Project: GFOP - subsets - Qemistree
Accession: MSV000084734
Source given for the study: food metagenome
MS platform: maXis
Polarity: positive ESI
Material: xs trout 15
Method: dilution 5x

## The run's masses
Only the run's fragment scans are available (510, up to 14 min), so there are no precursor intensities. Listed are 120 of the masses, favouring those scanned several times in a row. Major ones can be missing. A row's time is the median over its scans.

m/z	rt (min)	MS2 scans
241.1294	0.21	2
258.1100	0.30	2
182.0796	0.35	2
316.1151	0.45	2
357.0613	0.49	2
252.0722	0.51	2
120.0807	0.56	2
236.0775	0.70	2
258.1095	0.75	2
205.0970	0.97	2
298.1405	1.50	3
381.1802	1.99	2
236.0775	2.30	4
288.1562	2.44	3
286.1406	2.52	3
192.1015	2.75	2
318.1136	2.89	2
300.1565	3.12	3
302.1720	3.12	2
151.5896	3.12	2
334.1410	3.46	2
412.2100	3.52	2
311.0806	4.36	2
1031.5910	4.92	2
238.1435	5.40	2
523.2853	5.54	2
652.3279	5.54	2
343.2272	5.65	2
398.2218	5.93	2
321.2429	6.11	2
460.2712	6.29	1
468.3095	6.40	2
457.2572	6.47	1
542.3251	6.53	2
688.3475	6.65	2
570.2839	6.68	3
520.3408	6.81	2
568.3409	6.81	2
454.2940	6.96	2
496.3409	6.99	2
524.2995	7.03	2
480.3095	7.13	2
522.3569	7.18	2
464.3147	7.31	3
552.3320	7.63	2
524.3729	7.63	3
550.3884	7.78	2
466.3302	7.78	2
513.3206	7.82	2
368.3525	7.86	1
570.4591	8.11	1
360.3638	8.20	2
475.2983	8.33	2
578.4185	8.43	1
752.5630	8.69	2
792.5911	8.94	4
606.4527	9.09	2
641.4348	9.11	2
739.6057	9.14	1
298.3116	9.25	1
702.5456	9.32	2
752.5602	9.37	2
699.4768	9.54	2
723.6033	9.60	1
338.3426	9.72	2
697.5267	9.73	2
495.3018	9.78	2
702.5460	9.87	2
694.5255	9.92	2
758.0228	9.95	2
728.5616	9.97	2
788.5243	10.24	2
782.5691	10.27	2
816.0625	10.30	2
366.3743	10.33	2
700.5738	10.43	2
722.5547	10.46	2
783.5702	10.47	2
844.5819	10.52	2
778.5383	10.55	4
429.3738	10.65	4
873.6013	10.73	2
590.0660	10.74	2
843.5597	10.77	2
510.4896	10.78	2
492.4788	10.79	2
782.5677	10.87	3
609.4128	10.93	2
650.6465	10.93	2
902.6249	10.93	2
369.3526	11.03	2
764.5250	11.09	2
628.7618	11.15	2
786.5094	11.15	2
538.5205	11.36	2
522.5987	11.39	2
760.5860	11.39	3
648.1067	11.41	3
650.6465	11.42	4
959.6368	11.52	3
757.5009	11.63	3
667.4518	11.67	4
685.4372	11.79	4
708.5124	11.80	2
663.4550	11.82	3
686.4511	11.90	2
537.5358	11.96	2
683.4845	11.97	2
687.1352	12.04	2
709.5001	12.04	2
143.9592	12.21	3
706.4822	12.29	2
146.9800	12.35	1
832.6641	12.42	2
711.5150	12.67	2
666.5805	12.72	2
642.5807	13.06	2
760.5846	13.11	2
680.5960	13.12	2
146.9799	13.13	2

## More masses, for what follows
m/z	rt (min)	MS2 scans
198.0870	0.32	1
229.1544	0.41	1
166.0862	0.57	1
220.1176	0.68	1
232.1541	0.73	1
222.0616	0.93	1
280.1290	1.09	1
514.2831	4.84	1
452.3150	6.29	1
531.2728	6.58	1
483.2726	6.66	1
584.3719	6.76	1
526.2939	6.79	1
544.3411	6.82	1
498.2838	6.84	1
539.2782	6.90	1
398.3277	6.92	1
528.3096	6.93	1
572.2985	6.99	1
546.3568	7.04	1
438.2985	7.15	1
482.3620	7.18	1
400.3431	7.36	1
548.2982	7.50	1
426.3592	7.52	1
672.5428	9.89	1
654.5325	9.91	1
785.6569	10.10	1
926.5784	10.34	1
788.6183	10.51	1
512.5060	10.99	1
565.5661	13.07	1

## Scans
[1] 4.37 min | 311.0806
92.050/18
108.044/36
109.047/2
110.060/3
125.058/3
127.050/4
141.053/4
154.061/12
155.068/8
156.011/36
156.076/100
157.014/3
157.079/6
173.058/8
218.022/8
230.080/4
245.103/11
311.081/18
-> [M+H]+ of C12H14N4O4S, probably Sulfadimethoxine, COc1cc(NS(=O)(=O)c2ccc(N)cc2)nc(OC)n1. Likely class: Benzene and substituted derivatives.
Peak formulas, by exact mass: 92.050 C6H6N+ (piece *c1ccc(N)cc1); 108.044 C6H6NO+; 154.061 C6H8N3O2+ (piece *Nc1cc(OC)nc(OC)n1); 156.011 C6H6NO2S+ (piece *S(=O)(=O)c1ccc(N)cc1); 156.076 C6H10N3O2+ (piece *Nc1cc(OC)nc(OC)n1); 218.022 C6H8N3O4S+ (piece *S(=O)(=O)Nc1cc(OC)nc(OC)n1); 245.103 C12H13N4O2+ (loss of H2O2S); 311.081 C12H15N4O4S+ precursor
Candidates for C12H14N4O4S [M+H]+, with the chance of each: Sulfadimethoxine, COc1cc(NS(=O)(=O)c2ccc(N)cc2)nc(OC)n1, p=79%; sulphamoprine, COc1cc(OC)nc(NS(=O)(=O)c2ccc(N)cc2)n1, p=9%; Sulfadoxine, COc1ncnc(NS(=O)(=O)c2ccc(N)cc2)c1OC, p=5%; other, p=7%

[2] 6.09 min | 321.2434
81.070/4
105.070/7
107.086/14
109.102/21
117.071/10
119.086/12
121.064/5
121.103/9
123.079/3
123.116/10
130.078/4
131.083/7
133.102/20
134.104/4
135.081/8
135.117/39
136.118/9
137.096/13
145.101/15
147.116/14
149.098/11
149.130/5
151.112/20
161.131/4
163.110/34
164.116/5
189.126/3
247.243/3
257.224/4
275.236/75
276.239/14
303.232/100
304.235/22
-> [M+H]+ of C20H32O3; a weak lead is 12,15-Epoxy-13,14-dimethyloctadeca-12,14,16-trienoic acid, CC=Cc1oc(CCCCCCCCCCC(=O)O)c(C)c1C or something close to it.
Peak formulas, by exact mass: 81.070 C6H9+; 105.070 C8H9+; 107.086 C8H11+; 109.102 C8H13+; 119.086 C9H11+; 121.064 C8H9O+; 123.116 C9H15+; 133.102 C10H13+; 135.081 C9H11O+; 135.117 C10H15+; 137.096 C9H13O+; 145.101 C11H13+; 147.116 C11H15+; 151.112 C10H15O+; 303.232 C20H31O2+ (loss of H2O)

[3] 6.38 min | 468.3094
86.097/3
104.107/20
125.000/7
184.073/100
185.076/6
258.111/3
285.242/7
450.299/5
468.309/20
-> [M+H]+ of LPC 14:0, C22H46NO7P (rule-based lipid annotation).
Peak formulas, by exact mass: 104.107 C5H14NO+; 125.000 C2H6O4P+; 184.073 C5H15NO4P+; 285.242 C17H33O3+; 450.299 C22H45NO6P+ (loss of H2O); 468.309 C22H47NO7P+ precursor

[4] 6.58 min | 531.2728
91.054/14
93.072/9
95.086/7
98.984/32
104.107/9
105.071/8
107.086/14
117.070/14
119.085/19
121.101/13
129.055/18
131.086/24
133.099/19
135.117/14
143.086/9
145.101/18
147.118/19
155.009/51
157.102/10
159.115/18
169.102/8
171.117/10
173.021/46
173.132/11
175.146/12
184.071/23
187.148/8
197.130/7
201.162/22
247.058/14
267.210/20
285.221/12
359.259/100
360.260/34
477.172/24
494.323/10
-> A weak lead: LPG 20:5, C26H43O9P, [M+H]+.
Peak formulas, by exact mass: 91.054 C7H7+; 95.086 C7H11+; 98.984 H4O4P+; 107.086 C8H11+; 117.070 C9H9+; 121.101 C9H13+; 129.055 C6H9O3+; 131.086 C10H11+; 135.117 C10H15+; 143.086 C11H11+; 145.101 C11H13+; 171.117 C13H15+; 173.021 C3H10O6P+; 173.132 C13H17+; 187.148 C14H19+; 197.130 C8H22O3P+; 247.058 C6H16O8P+; 267.210 C20H27+; 285.221 C20H29O+; 359.259 C23H35O3+

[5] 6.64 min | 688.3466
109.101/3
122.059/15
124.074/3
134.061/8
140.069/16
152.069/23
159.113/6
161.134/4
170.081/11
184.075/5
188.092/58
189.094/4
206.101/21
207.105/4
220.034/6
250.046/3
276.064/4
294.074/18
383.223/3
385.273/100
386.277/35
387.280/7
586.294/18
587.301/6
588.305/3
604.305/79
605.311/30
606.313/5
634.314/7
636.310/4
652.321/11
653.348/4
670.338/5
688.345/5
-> [M+H]+ of C33H54NO12P; a weak lead is CCC=CCC=CCC=CCC=CCC=CCC=CCCC(=O)OC(CO)COP(=O)(O)OCCNCC1(O)OCC(O)C(O)C1O or something close to it.
Peak formulas, by exact mass: 122.059 C7H8NO+; 134.061 C8H8NO+; 170.081 C8H12NO3+; 184.075 C12H10NO+; 188.092 C8H14NO4+; 276.064 C10H15NO6P+; 294.074 C10H17NO7P+; 586.294 C32H45NO7P+; 604.305 C32H47NO8P+; 634.314 C33H49NO9P+ (loss of 3 H2O); 652.321 C33H51NO10P+ (loss of 2 H2O); 670.338 C33H53NO11P+ (loss of H2O); 688.345 C33H55NO12P+ precursor
Candidates for C33H54NO12P [M+H]+, with the chance of each: CCC=CCC=CCC=CCC=CCC=CCC=CCCC(=O)OC(CO)COP(=O)(O)OCCNCC1(O)OCC(O)C(O)C1O, p=37%; CCC=CCC=CCC=CCC=CCC=CCC=CCCC(=O)OCC(O)COP(=O)(O)OCCNCC1(O)OCC(O)C(O)C1O, p=33%; other, p=30%

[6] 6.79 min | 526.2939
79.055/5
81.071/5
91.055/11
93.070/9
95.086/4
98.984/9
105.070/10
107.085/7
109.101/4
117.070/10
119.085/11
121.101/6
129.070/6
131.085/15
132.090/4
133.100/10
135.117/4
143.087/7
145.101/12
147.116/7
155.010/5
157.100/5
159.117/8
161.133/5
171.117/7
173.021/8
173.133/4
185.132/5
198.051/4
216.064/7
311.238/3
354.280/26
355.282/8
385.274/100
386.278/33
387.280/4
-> LPE 22:6, C27H44NO7P, [M+H]+; lysophosphatidylethanolamine by its class-specific fragments.
Peak formulas, by exact mass: 81.071 C6H9+; 91.055 C7H7+; 93.070 C7H9+; 95.086 C7H11+; 98.984 H4O4P+; 105.070 C8H9+; 107.085 C8H11+; 117.070 C9H9+; 119.085 C9H11+; 121.101 C9H13+; 129.070 C10H9+; 131.085 C10H11+; 145.101 C11H13+; 147.116 C11H15+; 155.010 C3H8O5P+; 157.100 C12H13+; 159.117 C12H15+; 161.133 C12H17+; 171.117 C13H15+; 173.021 C3H10O6P+; 185.132 C14H17+; 216.064 C5H15NO6P+; 354.280 C24H36NO+; 385.274 C25H37O3+

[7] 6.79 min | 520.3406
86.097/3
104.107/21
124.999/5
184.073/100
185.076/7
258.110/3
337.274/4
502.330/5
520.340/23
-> [M+H]+ of LPC 18:2, C26H50NO7P (rule-based lipid annotation).
Peak formulas, by exact mass: 104.107 C5H14NO+; 124.999 C2H6O4P+; 184.073 C5H15NO4P+; 502.330 C26H49NO6P+ (loss of H2O); 520.340 C26H51NO7P+ precursor

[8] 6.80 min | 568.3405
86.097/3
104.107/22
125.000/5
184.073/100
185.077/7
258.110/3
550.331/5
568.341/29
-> LPC 22:6, C30H50NO7P, [M+H]+; lysophosphatidylcholine by its class-specific fragments.
Peak formulas, by exact mass: 104.107 C5H14NO+; 125.000 C2H6O4P+; 184.073 C5H15NO4P+; 550.331 C30H49NO6P+ (loss of H2O); 568.341 C30H51NO7P+ precursor

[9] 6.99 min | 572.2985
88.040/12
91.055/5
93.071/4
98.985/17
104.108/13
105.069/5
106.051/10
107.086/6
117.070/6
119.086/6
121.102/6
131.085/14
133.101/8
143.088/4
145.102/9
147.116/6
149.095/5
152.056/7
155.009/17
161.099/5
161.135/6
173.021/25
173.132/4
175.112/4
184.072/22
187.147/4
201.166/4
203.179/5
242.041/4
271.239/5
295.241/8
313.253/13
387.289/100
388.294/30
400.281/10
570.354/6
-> A weak lead: LPS 22:5, C28H46NO9P, [M+H]+.
Peak formulas, by exact mass: 88.040 C3H6NO2+; 91.055 C7H7+; 98.985 H4O4P+; 104.108 C5H14NO+; 106.051 C3H8NO3+; 107.086 C8H11+; 117.070 C9H9+; 119.086 C9H11+; 121.102 C9H13+; 131.085 C10H11+; 133.101 C10H13+; 145.102 C11H13+; 147.116 C11H15+; 152.056 C4H10NO5+; 173.021 C3H10O6P+; 175.112 C12H15O+; 187.147 C14H19+; 203.179 C15H23+; 242.041 C6H13NO7P+; 313.253 C22H33O+; 387.289 C25H39O3+

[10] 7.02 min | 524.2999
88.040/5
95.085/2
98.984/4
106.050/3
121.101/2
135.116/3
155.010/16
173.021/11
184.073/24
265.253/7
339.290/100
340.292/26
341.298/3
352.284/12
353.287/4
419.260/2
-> Level 3: C24H46NO9P | [M+H]+ | LPS 18:1 or isomer. (lysophosphatidylserine).
Peak formulas, by exact mass: 88.040 C3H6NO2+; 98.984 H4O4P+; 106.050 C3H8NO3+; 121.101 C9H13+; 155.010 C3H8O5P+; 173.021 C3H10O6P+; 265.253 C18H33O+; 339.290 C21H39O3+; 352.284 C21H38NO3+

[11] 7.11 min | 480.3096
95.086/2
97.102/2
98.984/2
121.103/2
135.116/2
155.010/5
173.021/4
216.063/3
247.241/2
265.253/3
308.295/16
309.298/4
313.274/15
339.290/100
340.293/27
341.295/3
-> [M+H]+ of LPE 18:1, C23H46NO7P (rule-based lipid annotation). The chain is known only by its carbons and double bonds.
Peak formulas, by exact mass: 155.010 C3H8O5P+; 173.021 C3H10O6P+; 308.295 C20H38NO+; 313.274 C19H37O3+; 339.290 C21H39O3+

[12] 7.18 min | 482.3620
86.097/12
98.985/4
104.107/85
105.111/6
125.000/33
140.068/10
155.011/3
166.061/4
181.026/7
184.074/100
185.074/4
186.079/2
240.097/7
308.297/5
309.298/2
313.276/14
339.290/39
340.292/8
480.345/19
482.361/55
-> Tentative: LPC O-16:0 (C24H52NO6P, [M+H]+).
Peak formulas, by exact mass: 86.097 C5H12N+; 98.985 H4O4P+; 104.107 C5H14NO+; 125.000 C2H6O4P+; 184.074 C5H15NO4P+; 482.361 C24H53NO6P+ precursor

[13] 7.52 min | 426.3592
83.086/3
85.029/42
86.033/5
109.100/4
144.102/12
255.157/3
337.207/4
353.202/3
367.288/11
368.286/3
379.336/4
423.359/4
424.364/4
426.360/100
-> Fragments are those of a acylcarnitine. Mass fits CAR 18:1, C25H47NO4, as [M+H]+.
Peak formulas, by exact mass: 83.086 C6H11+; 85.029 C4H5O2+; 144.102 C7H14NO2+; 426.360 C25H48NO4+ precursor

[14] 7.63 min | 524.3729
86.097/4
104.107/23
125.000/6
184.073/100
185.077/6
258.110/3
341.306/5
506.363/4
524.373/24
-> LPC 18:0, C26H54NO7P, [M+H]+; lysophosphatidylcholine by its class-specific fragments.
Peak formulas, by exact mass: 104.107 C5H14NO+; 125.000 C2H6O4P+; 184.073 C5H15NO4P+; 341.306 C21H41O3+; 506.363 C26H53NO6P+ (loss of H2O); 524.373 C26H55NO7P+ precursor

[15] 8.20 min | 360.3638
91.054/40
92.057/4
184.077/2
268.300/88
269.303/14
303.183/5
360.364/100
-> [M]+ of C25H46N: Cetalkonium, CCCCCCCCCCCCCCCC[N+](C)(C)Cc1ccccc1, or an isomer much like it. Likely class: Benzene and substituted derivatives.
Peak formulas, by exact mass: 91.054 C7H7+; 268.300 C18H38N+ (loss of C7H8); 360.364 C25H46N+ precursor

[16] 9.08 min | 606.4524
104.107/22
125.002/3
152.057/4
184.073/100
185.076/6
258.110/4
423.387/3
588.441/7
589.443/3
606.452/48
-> [M+H]+ of LPC 24:1, C32H64NO7P (rule-based lipid annotation).
Peak formulas, by exact mass: 104.107 C5H14NO+; 184.073 C5H15NO4P+; 588.441 C32H63NO6P+ (loss of H2O); 606.452 C32H65NO7P+ precursor

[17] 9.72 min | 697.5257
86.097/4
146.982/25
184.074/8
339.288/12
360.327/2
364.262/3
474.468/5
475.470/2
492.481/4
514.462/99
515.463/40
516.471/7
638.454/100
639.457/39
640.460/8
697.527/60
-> [M+Na]+ of SM 32:1;O2, C37H75N2O6P.
Peak formulas, by exact mass: 146.982 C2H5NaO4P+; 474.468 C32H60NO+; 638.454 C34H66NNaO6P+ (loss of C3H9N); 697.527 C37H75N2NaO6P+ precursor

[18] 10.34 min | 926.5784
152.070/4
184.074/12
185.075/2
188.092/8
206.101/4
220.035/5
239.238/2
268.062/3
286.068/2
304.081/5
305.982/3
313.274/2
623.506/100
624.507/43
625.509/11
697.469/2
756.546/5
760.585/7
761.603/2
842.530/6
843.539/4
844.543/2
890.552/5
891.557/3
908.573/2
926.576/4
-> [M+H]+ of C49H84NO13P; a weak lead is CCC=CCC=CCC=CCC=CCC=CCC=CCCC(=O)OC(COC(=O)CCCCCCCCCCCCCCC)COP(=O)(O)OCCNCC1(O)OCC(O)C(O)C1O or something close to it. Likely class: Glycerophospholipids.
Peak formulas, by exact mass: 184.074 C5H15NO4P+; 188.092 C8H14NO4+; 206.101 C8H16NO5+; 623.506 C41H67O4+; 890.552 C49H81NO11P+ (loss of 2 H2O); 926.576 C49H85NO13P+ precursor

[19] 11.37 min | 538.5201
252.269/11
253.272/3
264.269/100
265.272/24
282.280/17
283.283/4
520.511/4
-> ceramide; Cer 18:1;O2/16:0; C34H67NO3; [M+H]+.
Peak formulas, by exact mass: 252.269 C17H34N+; 264.269 C18H34N+; 282.280 C18H36NO+

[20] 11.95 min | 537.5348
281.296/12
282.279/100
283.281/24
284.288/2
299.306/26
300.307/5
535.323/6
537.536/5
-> [M+H]+ of C34H68N2O2; a weak lead is N-[2-(hexadecanoylamino)ethyl]hexadecanamide, CCCCCCCCCCCCCCCC(=O)NCCNC(=O)CCCCCCCCCCCCCCC or something close to it.
Peak formulas, by exact mass: 281.296 C18H37N2+; 282.279 C18H36NO+; 299.306 C18H39N2O+; 537.536 C34H69N2O2+ precursor

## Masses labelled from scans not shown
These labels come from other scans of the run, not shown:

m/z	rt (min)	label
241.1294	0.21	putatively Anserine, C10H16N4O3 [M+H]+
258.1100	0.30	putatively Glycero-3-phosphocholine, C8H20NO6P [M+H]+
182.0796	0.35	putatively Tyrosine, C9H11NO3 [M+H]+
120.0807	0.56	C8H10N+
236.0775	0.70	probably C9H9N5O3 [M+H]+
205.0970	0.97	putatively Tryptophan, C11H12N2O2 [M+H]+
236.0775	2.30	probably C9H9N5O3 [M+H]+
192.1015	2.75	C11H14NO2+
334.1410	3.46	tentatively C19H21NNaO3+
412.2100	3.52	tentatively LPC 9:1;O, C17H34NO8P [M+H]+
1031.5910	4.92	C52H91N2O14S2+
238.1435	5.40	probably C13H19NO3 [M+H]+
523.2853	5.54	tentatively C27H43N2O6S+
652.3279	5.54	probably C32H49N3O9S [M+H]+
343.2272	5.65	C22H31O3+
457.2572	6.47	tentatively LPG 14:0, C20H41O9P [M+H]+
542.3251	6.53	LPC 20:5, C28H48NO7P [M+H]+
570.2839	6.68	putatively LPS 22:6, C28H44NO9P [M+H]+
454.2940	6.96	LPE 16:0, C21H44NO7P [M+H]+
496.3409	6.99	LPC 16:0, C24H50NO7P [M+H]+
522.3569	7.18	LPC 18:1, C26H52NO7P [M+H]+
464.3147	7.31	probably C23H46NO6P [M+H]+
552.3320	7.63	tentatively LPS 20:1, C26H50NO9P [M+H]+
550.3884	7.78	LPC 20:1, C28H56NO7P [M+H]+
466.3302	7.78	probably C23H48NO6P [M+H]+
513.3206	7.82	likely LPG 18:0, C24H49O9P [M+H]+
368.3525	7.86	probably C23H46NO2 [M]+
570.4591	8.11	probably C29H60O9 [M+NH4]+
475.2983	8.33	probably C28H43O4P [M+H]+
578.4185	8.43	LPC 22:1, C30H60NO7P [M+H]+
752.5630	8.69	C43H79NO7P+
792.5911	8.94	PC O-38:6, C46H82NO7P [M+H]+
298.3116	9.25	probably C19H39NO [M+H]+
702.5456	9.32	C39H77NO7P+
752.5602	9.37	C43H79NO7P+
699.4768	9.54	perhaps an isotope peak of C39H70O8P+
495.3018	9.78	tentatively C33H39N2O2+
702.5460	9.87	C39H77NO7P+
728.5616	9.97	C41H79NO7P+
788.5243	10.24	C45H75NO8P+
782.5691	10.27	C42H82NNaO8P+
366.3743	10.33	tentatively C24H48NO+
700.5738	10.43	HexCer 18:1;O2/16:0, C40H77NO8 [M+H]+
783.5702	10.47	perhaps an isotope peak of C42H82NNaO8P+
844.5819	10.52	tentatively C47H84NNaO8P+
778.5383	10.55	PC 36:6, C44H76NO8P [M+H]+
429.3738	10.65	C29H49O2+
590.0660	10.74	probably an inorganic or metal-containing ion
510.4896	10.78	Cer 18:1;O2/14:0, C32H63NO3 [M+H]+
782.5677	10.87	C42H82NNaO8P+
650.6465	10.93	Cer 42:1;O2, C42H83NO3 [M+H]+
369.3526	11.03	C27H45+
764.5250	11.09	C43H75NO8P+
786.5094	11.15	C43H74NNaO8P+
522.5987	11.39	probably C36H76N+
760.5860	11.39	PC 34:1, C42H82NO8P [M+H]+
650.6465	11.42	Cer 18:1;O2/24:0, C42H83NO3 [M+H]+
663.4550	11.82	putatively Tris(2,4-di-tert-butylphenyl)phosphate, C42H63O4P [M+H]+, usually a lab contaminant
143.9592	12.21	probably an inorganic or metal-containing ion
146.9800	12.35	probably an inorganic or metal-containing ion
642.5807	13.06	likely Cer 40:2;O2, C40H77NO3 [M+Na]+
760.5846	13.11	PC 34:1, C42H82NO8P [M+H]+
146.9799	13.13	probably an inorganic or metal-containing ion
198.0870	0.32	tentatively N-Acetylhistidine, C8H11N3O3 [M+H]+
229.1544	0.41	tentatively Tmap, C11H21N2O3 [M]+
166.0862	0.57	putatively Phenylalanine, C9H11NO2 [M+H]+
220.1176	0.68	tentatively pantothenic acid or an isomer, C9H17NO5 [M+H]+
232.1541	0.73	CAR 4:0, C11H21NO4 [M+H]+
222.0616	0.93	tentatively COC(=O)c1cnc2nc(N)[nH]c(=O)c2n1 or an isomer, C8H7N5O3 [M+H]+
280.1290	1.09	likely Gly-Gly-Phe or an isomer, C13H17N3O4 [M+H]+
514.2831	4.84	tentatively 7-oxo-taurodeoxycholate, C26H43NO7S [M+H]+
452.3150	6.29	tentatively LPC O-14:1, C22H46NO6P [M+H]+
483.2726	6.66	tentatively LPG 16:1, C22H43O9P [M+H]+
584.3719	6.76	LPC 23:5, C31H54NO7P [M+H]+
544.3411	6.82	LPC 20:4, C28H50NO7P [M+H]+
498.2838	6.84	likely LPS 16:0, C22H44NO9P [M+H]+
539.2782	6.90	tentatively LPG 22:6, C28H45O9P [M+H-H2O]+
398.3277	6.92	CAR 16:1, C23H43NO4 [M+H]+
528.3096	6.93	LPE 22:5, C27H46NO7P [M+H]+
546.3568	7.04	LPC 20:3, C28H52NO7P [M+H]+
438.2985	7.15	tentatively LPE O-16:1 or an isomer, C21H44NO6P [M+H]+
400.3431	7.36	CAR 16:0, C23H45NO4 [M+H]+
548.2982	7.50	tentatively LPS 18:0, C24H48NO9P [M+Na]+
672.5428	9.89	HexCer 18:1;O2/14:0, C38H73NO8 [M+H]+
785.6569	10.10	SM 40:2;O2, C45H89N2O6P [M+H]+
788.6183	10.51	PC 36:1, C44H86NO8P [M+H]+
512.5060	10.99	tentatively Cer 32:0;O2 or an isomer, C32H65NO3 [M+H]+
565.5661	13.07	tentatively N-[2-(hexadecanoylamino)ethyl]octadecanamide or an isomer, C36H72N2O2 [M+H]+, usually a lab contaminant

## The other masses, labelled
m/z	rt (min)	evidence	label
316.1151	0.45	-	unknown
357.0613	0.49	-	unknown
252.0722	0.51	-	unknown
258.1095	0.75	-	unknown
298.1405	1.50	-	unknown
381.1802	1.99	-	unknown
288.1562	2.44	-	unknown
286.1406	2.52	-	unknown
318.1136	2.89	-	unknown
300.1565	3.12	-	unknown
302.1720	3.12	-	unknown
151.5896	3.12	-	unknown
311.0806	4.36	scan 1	likely Sulfadimethoxine, C12H14N4O4S [M+H]+, often an added standard
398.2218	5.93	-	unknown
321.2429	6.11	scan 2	tentatively 12,15-Epoxy-13,14-dimethyloctadeca-12,14,16-trienoic acid or an isomer, C20H32O3 [M+H]+
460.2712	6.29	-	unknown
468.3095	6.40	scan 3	LPC 14:0, C22H46NO7P [M+H]+
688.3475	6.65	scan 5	tentatively CCC=CCC=CCC=CCC=CCC=CCC=CCCC(=O)OC(CO)COP(=O)(O)OCCNCC1(O)OCC(O)C(O)C1O or an isomer, C33H54NO12P [M+H]+
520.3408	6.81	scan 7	LPC 18:2, C26H50NO7P [M+H]+
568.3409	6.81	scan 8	LPC 22:6, C30H50NO7P [M+H]+
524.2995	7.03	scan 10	tentatively LPS 18:1 or an isomer, C24H46NO9P [M+H]+
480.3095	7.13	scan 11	LPE 18:1, C23H46NO7P [M+H]+
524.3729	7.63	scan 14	LPC 18:0, C26H54NO7P [M+H]+
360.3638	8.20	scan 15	Cetalkonium or an isomer, C25H46N [M]+, usually a lab contaminant
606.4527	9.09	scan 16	LPC 24:1, C32H64NO7P [M+H]+
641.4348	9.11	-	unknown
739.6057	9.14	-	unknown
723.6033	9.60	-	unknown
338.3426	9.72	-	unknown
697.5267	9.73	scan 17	SM 32:1;O2, C37H75N2O6P [M+Na]+
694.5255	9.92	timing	probably [M+Na]+ of the molecule that gives 672.5428 (HexCer 18:1;O2/14:0)
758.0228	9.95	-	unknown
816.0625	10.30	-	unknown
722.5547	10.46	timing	probably [M+Na]+ of the molecule that gives 700.5738 (HexCer 18:1;O2/16:0)
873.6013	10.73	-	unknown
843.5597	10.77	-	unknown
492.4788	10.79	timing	probably [M+H-H2O]+ of the molecule that gives 510.4896 (Cer 18:1;O2/14:0)
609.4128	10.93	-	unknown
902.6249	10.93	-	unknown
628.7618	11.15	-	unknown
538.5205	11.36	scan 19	Cer 18:1;O2/16:0, C34H67NO3 [M+H]+
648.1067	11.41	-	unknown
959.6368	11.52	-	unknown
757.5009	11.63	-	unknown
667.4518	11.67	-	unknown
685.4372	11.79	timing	probably [M+Na]+ of the molecule that gives 663.4550 (putatively Tris(2,4-di-tert-butylphenyl)phosphate), usually a lab contaminant
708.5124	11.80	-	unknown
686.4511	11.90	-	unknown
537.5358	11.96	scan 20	tentatively N-[2-(hexadecanoylamino)ethyl]hexadecanamide or an isomer, C34H68N2O2 [M+H]+, usually a lab contaminant
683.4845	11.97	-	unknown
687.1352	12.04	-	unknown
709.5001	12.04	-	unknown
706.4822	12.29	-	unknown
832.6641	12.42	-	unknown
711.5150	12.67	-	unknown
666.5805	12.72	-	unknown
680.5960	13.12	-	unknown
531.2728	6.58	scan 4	tentatively LPG 20:5, C26H43O9P [M+H]+
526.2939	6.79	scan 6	LPE 22:6, C27H44NO7P [M+H]+
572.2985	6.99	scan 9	tentatively LPS 22:5, C28H46NO9P [M+H]+
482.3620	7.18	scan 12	tentatively LPC O-16:0 or an isomer, C24H52NO6P [M+H]+
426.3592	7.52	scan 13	CAR 18:1, C25H47NO4 [M+H]+
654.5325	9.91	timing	probably [M+H-H2O]+ of the molecule that gives 672.5428 (HexCer 18:1;O2/14:0)
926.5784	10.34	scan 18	tentatively CCC=CCC=CCC=CCC=CCC=CCC=CCCC(=O)OC(COC(=O)CCCCCCCCCCCCCCC)COP(=O)(O)OCCNCC1(O)OCC(O)C(O)C1O or an isomer, C49H84NO13P [M+H]+

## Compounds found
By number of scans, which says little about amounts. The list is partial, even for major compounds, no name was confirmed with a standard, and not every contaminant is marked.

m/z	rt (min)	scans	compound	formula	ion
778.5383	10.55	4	PC 36:6	C44H76NO8P	[M+H]+
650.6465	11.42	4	Cer 18:1;O2/24:0	C42H83NO3	[M+H]+
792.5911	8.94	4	PC O-38:6	C46H82NO7P	[M+H]+
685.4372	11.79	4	putatively Tris(2,4-di-tert-butylphenyl)phosphate, usually a lab contaminant	C42H63O4P	probably [M+Na]+
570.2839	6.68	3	putatively LPS 22:6	C28H44NO9P	[M+H]+
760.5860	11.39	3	PC 34:1	C42H82NO8P	[M+H]+
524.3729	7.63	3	LPC 18:0	C26H54NO7P	[M+H]+
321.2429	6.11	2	tentatively 12,15-Epoxy-13,14-dimethyloctadeca-12,14,16-trienoic acid or an isomer	C20H32O3	[M+H]+
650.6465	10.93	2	Cer 42:1;O2	C42H83NO3	[M+H]+
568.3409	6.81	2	LPC 22:6	C30H50NO7P	[M+H]+
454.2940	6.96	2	LPE 16:0	C21H44NO7P	[M+H]+
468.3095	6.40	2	LPC 14:0	C22H46NO7P	[M+H]+
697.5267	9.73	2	SM 32:1;O2	C37H75N2O6P	[M+Na]+
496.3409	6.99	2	LPC 16:0	C24H50NO7P	[M+H]+
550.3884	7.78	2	LPC 20:1	C28H56NO7P	[M+H]+
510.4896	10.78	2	Cer 18:1;O2/14:0	C32H63NO3	[M+H]+
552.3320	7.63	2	tentatively LPS 20:1	C26H50NO9P	[M+H]+
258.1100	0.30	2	putatively Glycero-3-phosphocholine	C8H20NO6P	[M+H]+
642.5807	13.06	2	likely Cer 40:2;O2	C40H77NO3	[M+Na]+
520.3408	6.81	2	LPC 18:2	C26H50NO7P	[M+H]+
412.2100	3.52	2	tentatively LPC 9:1;O	C17H34NO8P	[M+H]+
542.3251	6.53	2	LPC 20:5	C28H48NO7P	[M+H]+
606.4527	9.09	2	LPC 24:1	C32H64NO7P	[M+H]+
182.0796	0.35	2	putatively Tyrosine	C9H11NO3	[M+H]+
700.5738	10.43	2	HexCer 18:1;O2/16:0	C40H77NO8	[M+H]+
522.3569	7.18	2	LPC 18:1	C26H52NO7P	[M+H]+
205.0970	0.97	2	putatively Tryptophan	C11H12N2O2	[M+H]+
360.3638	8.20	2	Cetalkonium or an isomer, usually a lab contaminant	C25H46N	[M]+
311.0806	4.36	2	likely Sulfadimethoxine, often an added standard	C12H14N4O4S	[M+H]+
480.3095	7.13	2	LPE 18:1	C23H46NO7P	[M+H]+
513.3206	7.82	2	likely LPG 18:0	C24H49O9P	[M+H]+
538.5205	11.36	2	Cer 18:1;O2/16:0	C34H67NO3	[M+H]+
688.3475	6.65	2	tentatively CCC=CCC=CCC=CCC=CCC=CCC=CCCC(=O)OC(CO)COP(=O)(O)OCCNCC1(O)OCC(O)C(O)C1O or an isomer	C33H54NO12P	[M+H]+
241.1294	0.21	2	putatively Anserine	C10H16N4O3	[M+H]+
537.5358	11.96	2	tentatively N-[2-(hexadecanoylamino)ethyl]hexadecanamide or an isomer, usually a lab contaminant	C34H68N2O2	[M+H]+
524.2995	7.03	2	tentatively LPS 18:1 or an isomer	C24H46NO9P	[M+H]+
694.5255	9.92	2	HexCer 18:1;O2/14:0	C38H73NO8	probably [M+Na]+
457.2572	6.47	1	tentatively LPG 14:0	C20H41O9P	[M+H]+
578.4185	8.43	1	LPC 22:1	C30H60NO7P	[M+H]+
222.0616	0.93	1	tentatively COC(=O)c1cnc2nc(N)[nH]c(=O)c2n1 or an isomer	C8H7N5O3	[M+H]+
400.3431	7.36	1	CAR 16:0	C23H45NO4	[M+H]+
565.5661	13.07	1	tentatively N-[2-(hexadecanoylamino)ethyl]octadecanamide or an isomer, usually a lab contaminant	C36H72N2O2	[M+H]+
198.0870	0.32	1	tentatively N-Acetylhistidine	C8H11N3O3	[M+H]+
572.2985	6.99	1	tentatively LPS 22:5	C28H46NO9P	[M+H]+
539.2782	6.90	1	tentatively LPG 22:6	C28H45O9P	[M+H-H2O]+
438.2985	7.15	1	tentatively LPE O-16:1 or an isomer	C21H44NO6P	[M+H]+
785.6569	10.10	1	SM 40:2;O2	C45H89N2O6P	[M+H]+
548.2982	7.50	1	tentatively LPS 18:0	C24H48NO9P	[M+Na]+
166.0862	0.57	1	putatively Phenylalanine	C9H11NO2	[M+H]+
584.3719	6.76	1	LPC 23:5	C31H54NO7P	[M+H]+
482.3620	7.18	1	tentatively LPC O-16:0 or an isomer	C24H52NO6P	[M+H]+
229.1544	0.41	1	tentatively Tmap	C11H21N2O3	[M]+
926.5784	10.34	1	tentatively CCC=CCC=CCC=CCC=CCC=CCC=CCCC(=O)OC(COC(=O)CCCCCCCCCCCCCCC)COP(=O)(O)OCCNCC1(O)OCC(O)C(O)C1O or an isomer	C49H84NO13P	[M+H]+
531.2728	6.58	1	tentatively LPG 20:5	C26H43O9P	[M+H]+
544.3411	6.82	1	LPC 20:4	C28H50NO7P	[M+H]+
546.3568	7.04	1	LPC 20:3	C28H52NO7P	[M+H]+
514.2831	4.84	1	tentatively 7-oxo-taurodeoxycholate	C26H43NO7S	[M+H]+
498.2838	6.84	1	likely LPS 16:0	C22H44NO9P	[M+H]+
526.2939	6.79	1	LPE 22:6	C27H44NO7P	[M+H]+
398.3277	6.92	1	CAR 16:1	C23H43NO4	[M+H]+
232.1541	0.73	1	CAR 4:0	C11H21NO4	[M+H]+
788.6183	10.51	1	PC 36:1	C44H86NO8P	[M+H]+
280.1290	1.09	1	likely Gly-Gly-Phe or an isomer	C13H17N3O4	[M+H]+
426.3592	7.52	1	CAR 18:1	C25H47NO4	[M+H]+
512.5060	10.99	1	tentatively Cer 32:0;O2 or an isomer	C32H65NO3	[M+H]+
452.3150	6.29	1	tentatively LPC O-14:1	C22H46NO6P	[M+H]+
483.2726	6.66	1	tentatively LPG 16:1	C22H43O9P	[M+H]+
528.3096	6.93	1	LPE 22:5	C27H46NO7P	[M+H]+
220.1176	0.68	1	tentatively pantothenic acid or an isomer	C9H17NO5	[M+H]+